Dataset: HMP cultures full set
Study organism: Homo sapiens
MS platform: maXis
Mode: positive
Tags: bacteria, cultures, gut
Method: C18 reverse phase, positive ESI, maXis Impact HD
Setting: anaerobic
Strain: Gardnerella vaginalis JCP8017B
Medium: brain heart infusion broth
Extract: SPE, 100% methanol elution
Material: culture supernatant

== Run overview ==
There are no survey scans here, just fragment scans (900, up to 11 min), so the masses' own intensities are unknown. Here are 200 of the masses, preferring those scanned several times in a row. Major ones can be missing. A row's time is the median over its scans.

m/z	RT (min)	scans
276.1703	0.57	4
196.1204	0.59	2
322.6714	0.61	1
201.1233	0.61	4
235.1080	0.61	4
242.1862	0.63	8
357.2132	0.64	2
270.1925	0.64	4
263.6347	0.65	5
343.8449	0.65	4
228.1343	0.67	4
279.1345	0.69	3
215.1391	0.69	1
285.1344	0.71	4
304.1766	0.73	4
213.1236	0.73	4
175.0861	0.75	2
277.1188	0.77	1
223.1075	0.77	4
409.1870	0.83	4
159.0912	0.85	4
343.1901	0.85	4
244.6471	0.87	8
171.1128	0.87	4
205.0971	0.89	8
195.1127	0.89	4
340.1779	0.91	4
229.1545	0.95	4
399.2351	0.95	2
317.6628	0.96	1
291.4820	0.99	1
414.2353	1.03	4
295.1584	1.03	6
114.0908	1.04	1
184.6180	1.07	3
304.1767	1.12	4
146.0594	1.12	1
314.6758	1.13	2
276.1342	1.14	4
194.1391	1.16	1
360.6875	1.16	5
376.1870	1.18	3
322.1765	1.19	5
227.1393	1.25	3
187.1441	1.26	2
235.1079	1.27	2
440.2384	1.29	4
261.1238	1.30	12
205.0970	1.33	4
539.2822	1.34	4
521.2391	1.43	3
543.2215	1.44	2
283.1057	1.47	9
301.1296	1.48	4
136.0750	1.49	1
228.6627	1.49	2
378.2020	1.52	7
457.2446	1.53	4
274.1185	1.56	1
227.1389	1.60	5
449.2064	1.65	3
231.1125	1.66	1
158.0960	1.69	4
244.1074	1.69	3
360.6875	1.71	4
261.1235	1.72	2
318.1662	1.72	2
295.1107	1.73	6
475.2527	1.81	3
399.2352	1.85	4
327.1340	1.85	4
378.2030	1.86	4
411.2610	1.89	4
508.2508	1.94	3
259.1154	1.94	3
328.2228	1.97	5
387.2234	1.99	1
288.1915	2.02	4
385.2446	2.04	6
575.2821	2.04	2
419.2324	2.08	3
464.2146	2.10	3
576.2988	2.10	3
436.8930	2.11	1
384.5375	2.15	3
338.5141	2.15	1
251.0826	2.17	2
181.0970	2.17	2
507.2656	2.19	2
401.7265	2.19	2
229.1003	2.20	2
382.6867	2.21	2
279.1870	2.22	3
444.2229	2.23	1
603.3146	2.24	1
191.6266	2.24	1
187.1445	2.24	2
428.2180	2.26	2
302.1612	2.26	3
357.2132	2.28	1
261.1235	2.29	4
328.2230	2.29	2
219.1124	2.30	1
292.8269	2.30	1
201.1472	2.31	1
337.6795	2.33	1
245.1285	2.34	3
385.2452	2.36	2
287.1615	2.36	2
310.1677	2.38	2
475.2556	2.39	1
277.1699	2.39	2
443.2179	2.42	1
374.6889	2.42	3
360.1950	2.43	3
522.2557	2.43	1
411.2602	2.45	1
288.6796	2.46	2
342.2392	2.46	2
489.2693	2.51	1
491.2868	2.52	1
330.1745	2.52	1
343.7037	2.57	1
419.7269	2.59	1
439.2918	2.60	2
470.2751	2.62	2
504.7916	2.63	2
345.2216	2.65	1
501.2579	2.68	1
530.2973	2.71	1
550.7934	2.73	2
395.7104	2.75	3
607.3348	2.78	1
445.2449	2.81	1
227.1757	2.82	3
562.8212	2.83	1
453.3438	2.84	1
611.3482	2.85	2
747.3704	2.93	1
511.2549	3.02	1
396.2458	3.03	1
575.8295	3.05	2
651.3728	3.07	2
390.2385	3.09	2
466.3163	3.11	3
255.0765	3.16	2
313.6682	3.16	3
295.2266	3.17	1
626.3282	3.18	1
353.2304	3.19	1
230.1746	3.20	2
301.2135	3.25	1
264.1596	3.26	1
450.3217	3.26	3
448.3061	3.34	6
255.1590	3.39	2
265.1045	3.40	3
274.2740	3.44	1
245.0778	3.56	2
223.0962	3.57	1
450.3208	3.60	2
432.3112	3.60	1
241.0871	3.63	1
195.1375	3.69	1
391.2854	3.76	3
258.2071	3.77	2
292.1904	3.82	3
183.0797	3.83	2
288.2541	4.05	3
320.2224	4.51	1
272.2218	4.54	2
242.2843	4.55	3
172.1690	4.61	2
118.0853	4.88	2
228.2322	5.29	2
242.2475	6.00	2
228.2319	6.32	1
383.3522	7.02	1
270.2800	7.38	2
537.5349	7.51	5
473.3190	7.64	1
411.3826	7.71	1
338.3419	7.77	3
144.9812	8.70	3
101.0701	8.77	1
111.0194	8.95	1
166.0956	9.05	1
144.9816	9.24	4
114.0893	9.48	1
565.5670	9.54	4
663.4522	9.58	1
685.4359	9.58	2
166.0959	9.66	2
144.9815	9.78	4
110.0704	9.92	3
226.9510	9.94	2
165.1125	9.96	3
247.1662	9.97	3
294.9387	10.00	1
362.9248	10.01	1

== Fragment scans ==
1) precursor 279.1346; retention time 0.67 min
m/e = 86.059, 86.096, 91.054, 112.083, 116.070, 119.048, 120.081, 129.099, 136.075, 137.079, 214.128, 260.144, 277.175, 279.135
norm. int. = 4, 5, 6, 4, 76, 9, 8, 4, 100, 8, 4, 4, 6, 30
Formula C14H18N2O4, ion [M+H]+. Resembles tyrosyl-proline (NC(Cc1ccc(O)cc1)C(=O)N1CCCC1C(=O)O) but not peak for peak; possibly an isomer. (Organic acids and derivatives / Carboxylic acids and derivatives).
Peaks: 86.096 C5H12N+ (loss of C9H7NO4); 91.054 C7H7+ (loss of C7H12N2O4); 116.070 C5H10NO2+ (loss of C9H9NO2); 119.048 C8H7O+ (loss of C6H12N2O3); 136.075 C8H10NO+ (loss of C6H9NO3); 279.135 precursor

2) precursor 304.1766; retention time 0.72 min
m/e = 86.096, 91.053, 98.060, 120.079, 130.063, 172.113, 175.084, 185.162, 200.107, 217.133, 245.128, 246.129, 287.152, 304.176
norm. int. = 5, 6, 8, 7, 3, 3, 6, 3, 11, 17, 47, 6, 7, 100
Likely N=C(N)NCCCC1NC(=O)C(Cc2ccccc2)NC1=O or a close isomer (C15H21N5O2, [M+H]+). (p = 0.74). Likely class: Carboxylic acids and derivatives.
Peaks: 86.096 C5H12N+; 91.053 C7H7+; 98.060 C5H8NO+; 172.113 C12H14N+ (loss of C3H8N4O2); 175.084 C8H9N5+•; 200.107 C13H14NO+ (loss of C2H8N4O); 217.133 C13H17N2O+ (loss of C2H5N3O); 245.128 C14H17N2O2+ (loss of CH5N3); 304.176 precursor

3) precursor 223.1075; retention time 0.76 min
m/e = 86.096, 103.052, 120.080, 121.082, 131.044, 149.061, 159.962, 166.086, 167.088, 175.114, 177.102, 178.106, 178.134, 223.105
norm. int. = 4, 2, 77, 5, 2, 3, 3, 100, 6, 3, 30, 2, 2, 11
[M+H]+, C11H14N2O3, NCC(=O)NC(Cc1ccccc1)C(=O)O, Glycyl-L-phenylalanine [level 2]. Compound class: Organic acids and derivatives / Carboxylic acids and derivatives.
Peaks: 131.044 C4H7N2O3+ (loss of C7H8); 166.086 C9H12NO2+ (loss of C2H3NO); 177.102 C10H13N2O+ (loss of CH2O2); 223.105 precursor

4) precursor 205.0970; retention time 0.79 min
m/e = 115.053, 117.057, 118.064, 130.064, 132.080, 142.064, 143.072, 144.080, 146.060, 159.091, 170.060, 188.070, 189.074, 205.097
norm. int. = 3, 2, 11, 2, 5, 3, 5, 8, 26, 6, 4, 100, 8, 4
Tryptophan, C11H12N2O2, [M+H]+, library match (level 2). SMILES NC(Cc1c[nH]c2ccccc12)C(=O)O The isomer O=C(O)CNCc1c[nH]c2ccccc12 fits about as well. Compound class: Organoheterocyclic compounds / Indoles and derivatives.
Peaks: 115.053 C9H7+ (loss of C2H6N2O2); 118.064 C8H8N+ (loss of C3H5NO2); 130.064 C9H8N+ (loss of C2H5NO2); 132.080 C9H10N+ (loss of C2H3NO2); 142.064 C10H8N+ (loss of CH5NO2); 144.080 C10H10N+ (loss of CH3NO2); 146.060 C9H8NO+ (loss of C2H5NO); 159.091 C10H11N2+ (loss of CH2O2); 170.060 C11H8NO+ (loss of H2O + NH3); 188.070 C11H10NO2+ (loss of NH3); 205.097 precursor

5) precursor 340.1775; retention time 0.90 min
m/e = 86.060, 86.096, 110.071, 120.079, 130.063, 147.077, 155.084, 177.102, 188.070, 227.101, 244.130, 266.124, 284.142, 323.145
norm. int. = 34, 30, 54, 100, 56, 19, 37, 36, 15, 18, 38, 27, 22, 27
Tentatively Alogliptin, Cn1c(=O)cc(N2CCCC(N)C2)n(Cc2ccccc2C#N)c1=O (C18H21N5O2, [M+H]+). A better scan would help confirm this. (p = 0.55).
Peaks: 86.060 C4H8NO+; 86.096 C5H12N+; 110.071 C5H8N3+; 155.084 C12H11+ (loss of C6H11N5O2); 177.102 C10H13N2O+ (loss of C8H9N3O); 188.070 C11H10NO2+ (loss of C7H12N4)
Possible structures for C18H21N5O2 [M+H]+ (probability): 55% Alogliptin, Cn1c(=O)cc(N2CCCC(N)C2)n(Cc2ccccc2C#N)c1=O; 45% something else

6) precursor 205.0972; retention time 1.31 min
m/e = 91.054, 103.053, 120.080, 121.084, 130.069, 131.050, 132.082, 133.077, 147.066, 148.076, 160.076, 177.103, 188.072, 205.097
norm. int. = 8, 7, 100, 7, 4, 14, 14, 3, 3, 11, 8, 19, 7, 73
Tentatively O=C1CNC(=O)C(Cc2ccccc2)N1 or a related isomer (C11H12N2O2, [M+H]+). (p = 0.56). Likely class: Carboxylic acids and derivatives.
Peaks: 91.054 C7H7+ (loss of C4H6N2O2); 103.053 C8H7+ (loss of C3H6N2O2); 148.076 C9H10NO+ (loss of C2H3NO); 160.076 C10H10NO+ (loss of CH3NO); 205.097 precursor

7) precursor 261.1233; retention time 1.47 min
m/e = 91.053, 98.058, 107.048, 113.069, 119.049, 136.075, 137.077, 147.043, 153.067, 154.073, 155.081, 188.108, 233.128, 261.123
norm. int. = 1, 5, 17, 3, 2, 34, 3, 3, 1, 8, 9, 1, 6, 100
Tentative: cyclo(tyrosyl-prolyl) (C14H16N2O3, [M+H]+), O=C1C(Cc2ccc(O)cc2)N=C(O)C2CCCN12, or a close isomer. (Carboxylic acids and derivatives).
Peaks: 91.053 C7H7+ (loss of C7H10N2O3); 98.058 C5H8NO+ (loss of C9H9NO2); 107.048 C7H7O+ (loss of C7H10N2O2); 119.049 C8H7O+ (loss of C6H10N2O2); 136.075 C8H10NO+ (loss of C6H7NO2); 147.043 C9H7O2+ (loss of C5H10N2O); 154.073 C7H10N2O2+•; 155.081 C7H11N2O2+ (loss of C7H6O); 233.128 C13H17N2O2+ (loss of CO); 261.123 precursor

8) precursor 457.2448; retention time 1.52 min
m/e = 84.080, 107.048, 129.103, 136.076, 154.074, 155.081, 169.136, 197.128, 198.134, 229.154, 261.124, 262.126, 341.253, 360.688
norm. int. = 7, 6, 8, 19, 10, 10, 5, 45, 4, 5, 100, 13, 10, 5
Tentatively Mabetailiamide, CC(C)C1NC(=O)C2CCCN2C(=O)C(Cc2ccc(O)cc2)NC(=O)C2CCCN2C1=O or a related isomer (C24H32N4O5, [M+H]+). (p = 0.57). Likely class: Carboxylic acids and derivatives.
Peaks: 84.080 C5H10N+; 107.048 C7H7O+; 136.076 C8H10NO+; 155.081 C7H11N2O2+; 197.128 C10H17N2O2+; 229.154 C11H21N2O3+; 261.124 C14H17N2O3+ (loss of C10H16N2O2)

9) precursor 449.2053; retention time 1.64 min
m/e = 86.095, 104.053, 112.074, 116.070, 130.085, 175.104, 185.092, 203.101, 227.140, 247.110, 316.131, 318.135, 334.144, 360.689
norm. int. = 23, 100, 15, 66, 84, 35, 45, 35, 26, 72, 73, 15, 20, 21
Likely CSCCC(NC(=O)C(NC(=O)C(N)C(C)O)C(C)O)C(=O)N1CCCC1C(=O)O or a close isomer (C18H32N4O7S, [M+H]+). (p = 0.75). Likely class: Carboxylic acids and derivatives.
Peaks: 86.095 C5H12N+; 104.053 C4H10NS+; 116.070 C5H10NO2+; 185.092 C8H13N2O3+; 203.101 C8H15N2O4+; 227.140 C11H19N2O3+; 247.110 C10H19N2O3S+; 316.131 C13H22N3O4S+ (loss of C5H11NO3)

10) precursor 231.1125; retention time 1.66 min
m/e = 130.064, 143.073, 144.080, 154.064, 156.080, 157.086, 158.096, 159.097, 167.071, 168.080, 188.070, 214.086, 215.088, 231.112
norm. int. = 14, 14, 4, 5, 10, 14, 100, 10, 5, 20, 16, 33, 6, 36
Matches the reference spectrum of Tetrahydroharman-3-carboxylic acid. Formula C13H14N2O2, ion [M+H]+, structure c12c([nH]c3ccccc13)C(C)NC(C(=O)O)C2. Belongs to Alkaloids and derivatives / Harmala alkaloids.
Peaks: 130.064 C9H8N+ indolylmethyl (quinolinium); 143.073 C10H9N+•; 144.080 C10H10N+ (loss of C3H5NO2); 154.064 C11H8N+ (loss of C2H7NO2); 156.080 C11H10N+ (loss of C2H5NO2); 158.096 C11H12N+ (loss of C2H3NO2); 168.080 C12H10N+ (loss of CH5NO2); 188.070 C11H10NO2+ (loss of C2H5N); 214.086 C13H12NO2+ (loss of NH3); 231.112 precursor

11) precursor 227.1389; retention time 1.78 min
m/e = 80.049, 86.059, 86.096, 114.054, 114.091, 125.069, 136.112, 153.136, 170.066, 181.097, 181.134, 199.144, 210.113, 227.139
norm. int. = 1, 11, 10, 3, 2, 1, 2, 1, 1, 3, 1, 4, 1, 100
Level 2: cyclo(L-Leu-L-4-Hyp) | C11H18N2O3 | [M+H]+ | CC(C)CC1NC(=O)C2CC(O)CN2C1=O Isomers are not excluded. (Organic acids and derivatives / Carboxylic acids and derivatives).
Peaks: 86.059 C4H8NO+ (loss of C7H11NO2); 86.096 C5H12N+ (loss of C6H7NO3); 114.054 C5H8NO2+ (loss of C6H11NO); 114.091 C6H12NO+ (loss of C5H7NO2); 136.112 C9H14N+ (loss of C2H5NO3); 181.134 C10H17N2O+ (loss of CH2O2); 199.144 C10H19N2O2+ (loss of CO); 227.139 precursor

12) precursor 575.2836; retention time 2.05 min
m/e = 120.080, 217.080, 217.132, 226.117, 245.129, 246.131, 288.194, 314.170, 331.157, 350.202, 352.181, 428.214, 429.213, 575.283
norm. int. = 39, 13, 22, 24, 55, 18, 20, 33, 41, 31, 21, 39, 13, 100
Tentatively NC(=O)CCC(NC(=O)C1CCCN1C(=O)C1CCCN1C(=O)C(N)Cc1ccccc1)C(=O)NC(CO)C(=O)O or a related isomer (C27H38N6O8, [M+H]+). (p = 0.68). Likely class: Polypeptides. A better scan would help confirm this.
Peaks: 217.080 C8H13N2O5+; 217.132 C13H17N2O+; 226.117 C10H16N3O3+; 245.129 C14H17N2O2+; 288.194 C18H26NO2+; 314.170 C14H24N3O5+; 350.202 C13H28N5O6+; 429.213 C22H29N4O5+ (loss of C5H10N2O3); 575.283 precursor

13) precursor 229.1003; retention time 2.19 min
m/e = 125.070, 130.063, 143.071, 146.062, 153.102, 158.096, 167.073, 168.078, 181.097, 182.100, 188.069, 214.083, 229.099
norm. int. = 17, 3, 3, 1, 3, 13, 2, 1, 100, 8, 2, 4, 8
Tentatively cyclo(methionylpropyl), CSCCC1NC(=O)C2CCCN2C1=O or a related isomer (C10H16N2O2S, [M+H]+). (p = 0.64). Likely class: Carboxylic acids and derivatives.
Peaks: 125.070 C6H9N2O+ (loss of C4H8OS); 181.097 C9H13N2O2+ (loss of CH4S); 229.099 precursor

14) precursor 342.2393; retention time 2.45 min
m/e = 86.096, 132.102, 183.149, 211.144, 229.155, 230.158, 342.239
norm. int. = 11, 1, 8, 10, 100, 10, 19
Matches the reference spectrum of diprotin A. Formula C17H31N3O4, ion [M+H]+, structure CCC(C)C(N)C(=O)N1CCCC1C(=O)NC(C(=O)O)C(C)CC. A positional isomer or stereoisomer could give the same spectrum. (Organic acids and derivatives / Carboxylic acids and derivatives).
Peaks: 86.096 C5H12N+; 132.102 C6H14NO2+; 183.149 C10H19N2O+ (loss of C7H13NO3); 211.144 C11H19N2O2+ (loss of C6H13NO2); 229.155 C11H21N2O3+ (loss of C6H11NO); 342.239 precursor

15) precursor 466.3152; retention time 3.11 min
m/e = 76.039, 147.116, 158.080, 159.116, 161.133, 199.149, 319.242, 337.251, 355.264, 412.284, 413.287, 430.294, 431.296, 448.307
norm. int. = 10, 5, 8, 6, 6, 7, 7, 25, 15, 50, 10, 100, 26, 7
Level 3: C26H43NO6 | [M+H]+ | glycohyocholic acid or isomer | CC(CCC(=O)NCC(=O)O)C1CCC2C3C(O)C(O)C4CC(O)CCC4(C)C3CCC12C. Class: Steroids and steroid derivatives.
Peaks: 76.039 C2H6NO2+; 319.242 C24H31+; 337.251 C24H33O+; 355.264 C24H35O2+; 412.284 C26H38NO3+ (loss of 3 H2O); 430.294 C26H40NO4+ (loss of 2 H2O); 448.307 C26H42NO5+ (loss of H2O)

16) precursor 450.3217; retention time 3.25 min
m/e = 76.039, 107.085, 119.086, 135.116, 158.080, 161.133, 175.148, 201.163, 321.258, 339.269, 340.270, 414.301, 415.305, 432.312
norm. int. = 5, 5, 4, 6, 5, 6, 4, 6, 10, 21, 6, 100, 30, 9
Level 3: C26H43NO5 | [M+H]+ | Glycoursodeoxycholic acid or isomer | CC(CCC(=O)NCC(=O)O)C1CCC2C3C(O)CC4CC(O)CCC4(C)C3CCC12C Alternative with the same formula: glycodeoxycholic acid (CC(CCC(=O)NCC(=O)O)C1CCC2C3CCC4CC(O)CCC4(C)C3CC(O)C12C). Class: Steroids and steroid derivatives.
Peaks: 135.116 C10H15+; 158.080 C7H12NO3+; 161.133 C12H17+; 175.148 C13H19+; 201.163 C15H21+; 321.258 C24H33+; 339.269 C24H35O+; 414.301 C26H40NO3+ (loss of 2 H2O); 432.312 C26H42NO4+ (loss of H2O)

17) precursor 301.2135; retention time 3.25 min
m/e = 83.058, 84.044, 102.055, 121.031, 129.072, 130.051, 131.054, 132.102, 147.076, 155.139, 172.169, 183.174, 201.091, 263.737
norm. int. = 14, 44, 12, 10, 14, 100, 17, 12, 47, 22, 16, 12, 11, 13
Likely Gln-C10:0, CCCCCCCCCC(=O)NC(CCC(N)=O)C(=O)O or a close isomer (C15H28N2O4, [M+H]+). (p = 0.75). Likely class: Carboxylic acids and derivatives.
Peaks: 84.044 C4H6NO+; 102.055 C4H8NO2+ (loss of C11H21NO2); 130.051 C5H8NO3+ (loss of C10H21NO); 132.102 C6H14NO2+ (loss of C9H15NO2); 147.076 C5H11N2O3+ (loss of C10H18O); 172.169 C10H22NO+ (loss of C5H7NO3); 183.174 C12H23O+ (loss of C3H6N2O3)
Possible structures for C15H28N2O4 [M+H]+ (probability): 31% Gln-C10:0, CCCCCCCCCC(=O)NC(CCC(N)=O)C(=O)O; 69% something else

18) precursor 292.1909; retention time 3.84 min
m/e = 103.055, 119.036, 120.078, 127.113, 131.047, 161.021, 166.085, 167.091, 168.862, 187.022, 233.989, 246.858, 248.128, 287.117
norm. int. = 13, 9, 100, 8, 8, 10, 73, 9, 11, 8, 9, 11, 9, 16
Likely Phe-C8:0, CCCCCCCC(=O)NC(Cc1ccccc1)C(=O)O or a close isomer (C17H25NO3, [M+H]+). A better scan would help confirm this. (p = 0.70).
Peaks: 103.055 C8H7+ (loss of C9H19NO3); 166.085 C9H12NO2+ (loss of C8H14O); 248.128 C14H18NO3+ (loss of C3H8)
Possible structures for C17H25NO3 [M+H]+ (probability): 38% Phe-C8:0, CCCCCCCC(=O)NC(Cc1ccccc1)C(=O)O; 62% something else

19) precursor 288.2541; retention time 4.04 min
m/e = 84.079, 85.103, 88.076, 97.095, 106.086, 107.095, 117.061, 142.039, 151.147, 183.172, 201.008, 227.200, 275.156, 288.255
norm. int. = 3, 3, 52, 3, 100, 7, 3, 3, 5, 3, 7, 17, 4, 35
[M+H]+ of C16H33NO3: Lauryl diethanolamide, CCCCCCCCCCCC(=O)N(CCO)CCO, or an isomer much like it. (p = 0.96). Likely class: Fatty Acyls.
Peaks: 88.076 C4H10NO+; 106.086 C4H12NO2+ (loss of C12H22O); 151.147 C11H19+; 227.200 C14H27O2+ (loss of C2H7NO); 288.255 precursor
Possible structures for C16H33NO3 [M+H]+ (probability): 15% Lauryl diethanolamide, CCCCCCCCCCCC(=O)N(CCO)CCO; 85% something else

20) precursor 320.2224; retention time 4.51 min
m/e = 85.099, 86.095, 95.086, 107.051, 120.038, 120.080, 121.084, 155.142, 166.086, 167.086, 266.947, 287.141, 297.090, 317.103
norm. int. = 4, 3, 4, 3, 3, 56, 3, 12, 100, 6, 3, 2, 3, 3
C19H29NO3, [M+H]+: Phe-C10:0 or an isomer (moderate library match). C(CCCCC)CCCC(=O)NC(Cc1ccccc1)C(=O)O.
Peaks: 95.086 C7H11+; 155.142 C10H19O+ (loss of C9H11NO2); 166.086 C9H12NO2+ (loss of C10H18O)

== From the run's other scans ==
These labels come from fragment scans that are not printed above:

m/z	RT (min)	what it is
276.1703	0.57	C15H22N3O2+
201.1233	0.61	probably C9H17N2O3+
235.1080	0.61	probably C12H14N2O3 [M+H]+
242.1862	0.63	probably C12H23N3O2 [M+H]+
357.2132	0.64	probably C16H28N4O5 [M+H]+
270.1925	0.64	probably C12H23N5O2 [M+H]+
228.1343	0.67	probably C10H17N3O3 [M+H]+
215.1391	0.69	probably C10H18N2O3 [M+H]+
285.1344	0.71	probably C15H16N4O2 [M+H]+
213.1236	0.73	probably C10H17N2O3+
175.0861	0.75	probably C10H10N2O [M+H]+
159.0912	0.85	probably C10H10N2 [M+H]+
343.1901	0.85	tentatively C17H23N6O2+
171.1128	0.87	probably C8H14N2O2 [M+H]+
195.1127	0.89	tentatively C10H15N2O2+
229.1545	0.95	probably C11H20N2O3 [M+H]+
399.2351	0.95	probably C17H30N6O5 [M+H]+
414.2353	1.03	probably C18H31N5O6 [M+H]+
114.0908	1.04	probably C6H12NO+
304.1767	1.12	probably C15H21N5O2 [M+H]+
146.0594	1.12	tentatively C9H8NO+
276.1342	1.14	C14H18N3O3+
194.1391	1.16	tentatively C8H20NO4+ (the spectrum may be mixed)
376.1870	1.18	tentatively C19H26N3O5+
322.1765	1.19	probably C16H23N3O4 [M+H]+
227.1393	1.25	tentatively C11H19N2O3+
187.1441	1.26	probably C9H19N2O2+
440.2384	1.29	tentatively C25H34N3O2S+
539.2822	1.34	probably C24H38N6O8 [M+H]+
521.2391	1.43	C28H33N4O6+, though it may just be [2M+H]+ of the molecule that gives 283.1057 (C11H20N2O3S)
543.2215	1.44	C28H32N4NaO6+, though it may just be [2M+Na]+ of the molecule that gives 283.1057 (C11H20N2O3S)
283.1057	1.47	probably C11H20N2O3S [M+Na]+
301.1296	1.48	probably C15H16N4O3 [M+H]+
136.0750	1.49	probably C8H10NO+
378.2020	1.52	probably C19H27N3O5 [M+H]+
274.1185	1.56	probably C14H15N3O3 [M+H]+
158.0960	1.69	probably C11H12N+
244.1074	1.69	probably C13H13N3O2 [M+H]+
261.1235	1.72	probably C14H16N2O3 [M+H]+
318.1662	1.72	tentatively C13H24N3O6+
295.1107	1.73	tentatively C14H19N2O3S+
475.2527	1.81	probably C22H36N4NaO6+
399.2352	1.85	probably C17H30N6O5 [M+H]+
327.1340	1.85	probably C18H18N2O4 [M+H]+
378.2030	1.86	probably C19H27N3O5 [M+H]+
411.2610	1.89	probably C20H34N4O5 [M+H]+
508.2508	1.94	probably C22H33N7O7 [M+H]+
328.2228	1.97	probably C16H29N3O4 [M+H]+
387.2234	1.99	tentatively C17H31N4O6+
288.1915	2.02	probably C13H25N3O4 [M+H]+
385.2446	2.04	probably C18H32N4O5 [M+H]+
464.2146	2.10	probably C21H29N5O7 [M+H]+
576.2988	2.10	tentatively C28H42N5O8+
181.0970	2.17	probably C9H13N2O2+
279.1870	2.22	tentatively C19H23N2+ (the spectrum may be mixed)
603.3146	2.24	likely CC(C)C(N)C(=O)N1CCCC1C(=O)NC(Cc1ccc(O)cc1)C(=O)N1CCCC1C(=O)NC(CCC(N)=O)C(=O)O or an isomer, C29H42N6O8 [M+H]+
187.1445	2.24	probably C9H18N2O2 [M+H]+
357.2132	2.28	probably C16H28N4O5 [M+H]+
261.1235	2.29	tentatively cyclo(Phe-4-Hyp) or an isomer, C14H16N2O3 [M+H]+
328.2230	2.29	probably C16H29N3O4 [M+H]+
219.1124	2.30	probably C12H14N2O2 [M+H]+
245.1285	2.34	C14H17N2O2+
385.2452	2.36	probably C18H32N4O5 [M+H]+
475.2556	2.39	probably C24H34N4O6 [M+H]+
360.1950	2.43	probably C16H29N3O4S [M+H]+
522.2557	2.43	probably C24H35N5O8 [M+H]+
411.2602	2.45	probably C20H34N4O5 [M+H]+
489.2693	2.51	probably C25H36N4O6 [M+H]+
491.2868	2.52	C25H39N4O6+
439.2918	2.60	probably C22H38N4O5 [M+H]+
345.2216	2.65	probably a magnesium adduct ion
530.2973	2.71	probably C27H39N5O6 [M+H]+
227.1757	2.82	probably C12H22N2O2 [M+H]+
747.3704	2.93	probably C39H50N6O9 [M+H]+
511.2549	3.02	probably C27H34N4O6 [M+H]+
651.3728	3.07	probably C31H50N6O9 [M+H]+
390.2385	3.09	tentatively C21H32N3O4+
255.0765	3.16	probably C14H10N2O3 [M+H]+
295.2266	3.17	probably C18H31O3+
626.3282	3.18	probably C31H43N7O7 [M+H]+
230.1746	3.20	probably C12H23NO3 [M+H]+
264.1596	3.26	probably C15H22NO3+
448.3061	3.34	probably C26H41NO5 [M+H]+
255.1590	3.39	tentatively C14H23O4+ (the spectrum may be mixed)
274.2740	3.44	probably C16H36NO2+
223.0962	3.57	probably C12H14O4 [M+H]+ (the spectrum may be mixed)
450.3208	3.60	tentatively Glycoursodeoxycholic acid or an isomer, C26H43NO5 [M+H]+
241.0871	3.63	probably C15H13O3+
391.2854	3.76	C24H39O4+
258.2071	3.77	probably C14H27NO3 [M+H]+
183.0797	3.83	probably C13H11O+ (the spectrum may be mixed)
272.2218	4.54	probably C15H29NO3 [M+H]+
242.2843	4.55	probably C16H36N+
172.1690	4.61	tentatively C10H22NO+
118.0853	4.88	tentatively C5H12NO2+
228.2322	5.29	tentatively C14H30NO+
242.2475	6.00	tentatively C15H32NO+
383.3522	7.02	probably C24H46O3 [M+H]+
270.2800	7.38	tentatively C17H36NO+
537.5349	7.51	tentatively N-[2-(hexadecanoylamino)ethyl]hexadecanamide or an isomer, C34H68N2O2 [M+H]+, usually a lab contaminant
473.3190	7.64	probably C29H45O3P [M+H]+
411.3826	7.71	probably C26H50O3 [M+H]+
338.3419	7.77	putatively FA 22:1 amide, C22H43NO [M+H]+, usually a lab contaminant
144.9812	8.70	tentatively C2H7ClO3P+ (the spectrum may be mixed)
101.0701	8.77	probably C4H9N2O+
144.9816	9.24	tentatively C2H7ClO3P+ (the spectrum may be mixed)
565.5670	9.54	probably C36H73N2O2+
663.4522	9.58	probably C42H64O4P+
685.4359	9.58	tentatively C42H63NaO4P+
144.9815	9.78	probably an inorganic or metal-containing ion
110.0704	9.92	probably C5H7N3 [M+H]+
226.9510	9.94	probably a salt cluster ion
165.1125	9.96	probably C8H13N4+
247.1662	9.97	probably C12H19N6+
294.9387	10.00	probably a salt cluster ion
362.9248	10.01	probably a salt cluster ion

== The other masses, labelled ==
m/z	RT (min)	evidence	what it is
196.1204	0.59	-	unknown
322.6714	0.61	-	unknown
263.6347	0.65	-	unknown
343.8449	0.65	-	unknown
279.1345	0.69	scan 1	tentatively tyrosyl-proline or an isomer, C14H18N2O4 [M+H]+
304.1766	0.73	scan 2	likely N=C(N)NCCCC1NC(=O)C(Cc2ccccc2)NC1=O or an isomer, C15H21N5O2 [M+H]+
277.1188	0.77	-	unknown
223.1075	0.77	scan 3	putatively Glycyl-L-phenylalanine, C11H14N2O3 [M+H]+
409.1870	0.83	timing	probably [2M+H]+ of the molecule that gives 205.0971 (putatively Tryptophan or an isomer)
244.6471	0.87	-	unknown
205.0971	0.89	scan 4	putatively Tryptophan or an isomer, C11H12N2O2 [M+H]+
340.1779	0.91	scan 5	tentatively Alogliptin, C18H21N5O2 [M+H]+
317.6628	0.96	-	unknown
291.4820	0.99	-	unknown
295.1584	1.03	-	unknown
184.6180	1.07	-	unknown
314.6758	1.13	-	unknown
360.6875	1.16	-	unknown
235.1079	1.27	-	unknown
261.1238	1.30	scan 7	tentatively cyclo(tyrosyl-prolyl) or an isomer, C14H16N2O3 [M+H]+
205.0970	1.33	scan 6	tentatively O=C1CNC(=O)C(Cc2ccccc2)N1 or an isomer, C11H12N2O2 [M+H]+
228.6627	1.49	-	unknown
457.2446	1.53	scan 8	tentatively Mabetailiamide or an isomer, C24H32N4O5 [M+H]+
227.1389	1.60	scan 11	putatively cyclo(L-Leu-L-4-Hyp) or an isomer, C11H18N2O3 [M+H]+
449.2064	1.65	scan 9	likely CSCCC(NC(=O)C(NC(=O)C(N)C(C)O)C(C)O)C(=O)N1CCCC1C(=O)O or an isomer, C18H32N4O7S [M+H]+
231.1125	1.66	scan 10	putatively Tetrahydroharman-3-carboxylic acid, C13H14N2O2 [M+H]+
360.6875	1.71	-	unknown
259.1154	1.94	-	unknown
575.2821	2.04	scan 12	tentatively NC(=O)CCC(NC(=O)C1CCCN1C(=O)C1CCCN1C(=O)C(N)Cc1ccccc1)C(=O)NC(CO)C(=O)O or an isomer, C27H38N6O8 [M+H]+
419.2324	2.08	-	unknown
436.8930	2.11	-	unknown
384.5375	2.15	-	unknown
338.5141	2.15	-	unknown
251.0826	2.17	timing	probably [M+Na]+ of the molecule that gives 229.1003 (tentatively cyclo(methionylpropyl) or an isomer)
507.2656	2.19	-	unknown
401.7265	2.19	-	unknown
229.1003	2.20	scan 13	tentatively cyclo(methionylpropyl) or an isomer, C10H16N2O2S [M+H]+
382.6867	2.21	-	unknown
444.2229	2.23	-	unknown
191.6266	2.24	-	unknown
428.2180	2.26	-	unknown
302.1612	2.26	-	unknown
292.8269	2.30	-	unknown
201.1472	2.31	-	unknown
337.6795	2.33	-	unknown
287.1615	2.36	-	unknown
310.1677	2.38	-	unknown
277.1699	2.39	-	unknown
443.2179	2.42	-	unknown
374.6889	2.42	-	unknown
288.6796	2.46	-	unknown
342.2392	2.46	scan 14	putatively diprotin A or an isomer, C17H31N3O4 [M+H]+
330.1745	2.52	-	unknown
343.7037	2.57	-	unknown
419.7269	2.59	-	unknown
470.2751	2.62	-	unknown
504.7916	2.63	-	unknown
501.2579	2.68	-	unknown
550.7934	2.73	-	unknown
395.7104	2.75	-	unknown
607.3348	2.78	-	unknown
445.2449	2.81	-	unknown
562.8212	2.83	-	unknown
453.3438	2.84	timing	probably [2M+H]+ of the molecule that gives 227.1757 (C12H22N2O2)
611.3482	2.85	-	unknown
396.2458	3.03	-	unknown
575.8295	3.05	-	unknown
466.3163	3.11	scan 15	tentatively glycohyocholic acid or an isomer, C26H43NO6 [M+H]+
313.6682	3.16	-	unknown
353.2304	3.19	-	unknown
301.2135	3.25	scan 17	likely Gln-C10:0 or an isomer, C15H28N2O4 [M+H]+
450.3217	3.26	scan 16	tentatively Glycoursodeoxycholic acid or an isomer, C26H43NO5 [M+H]+
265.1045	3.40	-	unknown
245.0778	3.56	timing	probably [M+Na]+ of the molecule that gives 223.0962 (C12H14O4)
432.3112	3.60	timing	probably [M+H-H2O]+ of the molecule that gives 450.3208 (tentatively Glycoursodeoxycholic acid or an isomer)
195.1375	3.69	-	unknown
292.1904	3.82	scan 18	likely Phe-C8:0 or an isomer, C17H25NO3 [M+H]+
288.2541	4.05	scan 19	Lauryl diethanolamide or an isomer, C16H33NO3 [M+H]+, usually a lab contaminant
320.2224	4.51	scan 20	tentatively Phe-C10:0 or an isomer, C19H29NO3 [M+H]+
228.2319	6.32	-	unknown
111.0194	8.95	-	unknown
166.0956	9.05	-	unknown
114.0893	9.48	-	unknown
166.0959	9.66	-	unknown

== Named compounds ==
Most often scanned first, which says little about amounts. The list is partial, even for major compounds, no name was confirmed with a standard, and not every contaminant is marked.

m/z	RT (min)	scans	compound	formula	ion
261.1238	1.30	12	tentatively cyclo(tyrosyl-prolyl) or an isomer	C14H16N2O3	[M+H]+
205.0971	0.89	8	putatively Tryptophan or an isomer	C11H12N2O2	[M+H]+
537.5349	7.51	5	tentatively N-[2-(hexadecanoylamino)ethyl]hexadecanamide or an isomer, usually a lab contaminant	C34H68N2O2	[M+H]+
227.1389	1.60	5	putatively cyclo(L-Leu-L-4-Hyp) or an isomer	C11H18N2O3	[M+H]+
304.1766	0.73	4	likely N=C(N)NCCCC1NC(=O)C(Cc2ccccc2)NC1=O or an isomer	C15H21N5O2	[M+H]+
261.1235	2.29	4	tentatively cyclo(Phe-4-Hyp) or an isomer	C14H16N2O3	[M+H]+
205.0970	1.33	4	tentatively O=C1CNC(=O)C(Cc2ccccc2)N1 or an isomer	C11H12N2O2	[M+H]+
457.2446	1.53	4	tentatively Mabetailiamide or an isomer	C24H32N4O5	[M+H]+
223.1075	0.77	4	putatively Glycyl-L-phenylalanine	C11H14N2O3	[M+H]+
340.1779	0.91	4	tentatively Alogliptin	C18H21N5O2	[M+H]+
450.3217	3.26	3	tentatively Glycoursodeoxycholic acid or an isomer	C26H43NO5	[M+H]+
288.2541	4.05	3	Lauryl diethanolamide or an isomer, usually a lab contaminant	C16H33NO3	[M+H]+
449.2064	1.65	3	likely CSCCC(NC(=O)C(NC(=O)C(N)C(C)O)C(C)O)C(=O)N1CCCC1C(=O)O or an isomer	C18H32N4O7S	[M+H]+
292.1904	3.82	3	likely Phe-C8:0 or an isomer	C17H25NO3	[M+H]+
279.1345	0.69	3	tentatively tyrosyl-proline or an isomer	C14H18N2O4	[M+H]+
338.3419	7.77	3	putatively FA 22:1 amide, usually a lab contaminant	C22H43NO	[M+H]+
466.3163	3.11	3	tentatively glycohyocholic acid or an isomer	C26H43NO6	[M+H]+
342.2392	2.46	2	putatively diprotin A or an isomer	C17H31N3O4	[M+H]+
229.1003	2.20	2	tentatively cyclo(methionylpropyl) or an isomer	C10H16N2O2S	[M+H]+
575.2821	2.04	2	tentatively NC(=O)CCC(NC(=O)C1CCCN1C(=O)C1CCCN1C(=O)C(N)Cc1ccccc1)C(=O)NC(CO)C(=O)O or an isomer	C27H38N6O8	[M+H]+
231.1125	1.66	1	putatively Tetrahydroharman-3-carboxylic acid	C13H14N2O2	[M+H]+
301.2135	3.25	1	likely Gln-C10:0 or an isomer	C15H28N2O4	[M+H]+
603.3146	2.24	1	likely CC(C)C(N)C(=O)N1CCCC1C(=O)NC(Cc1ccc(O)cc1)C(=O)N1CCCC1C(=O)NC(CCC(N)=O)C(=O)O or an isomer	C29H42N6O8	[M+H]+
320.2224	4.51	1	tentatively Phe-C10:0 or an isomer	C19H29NO3	[M+H]+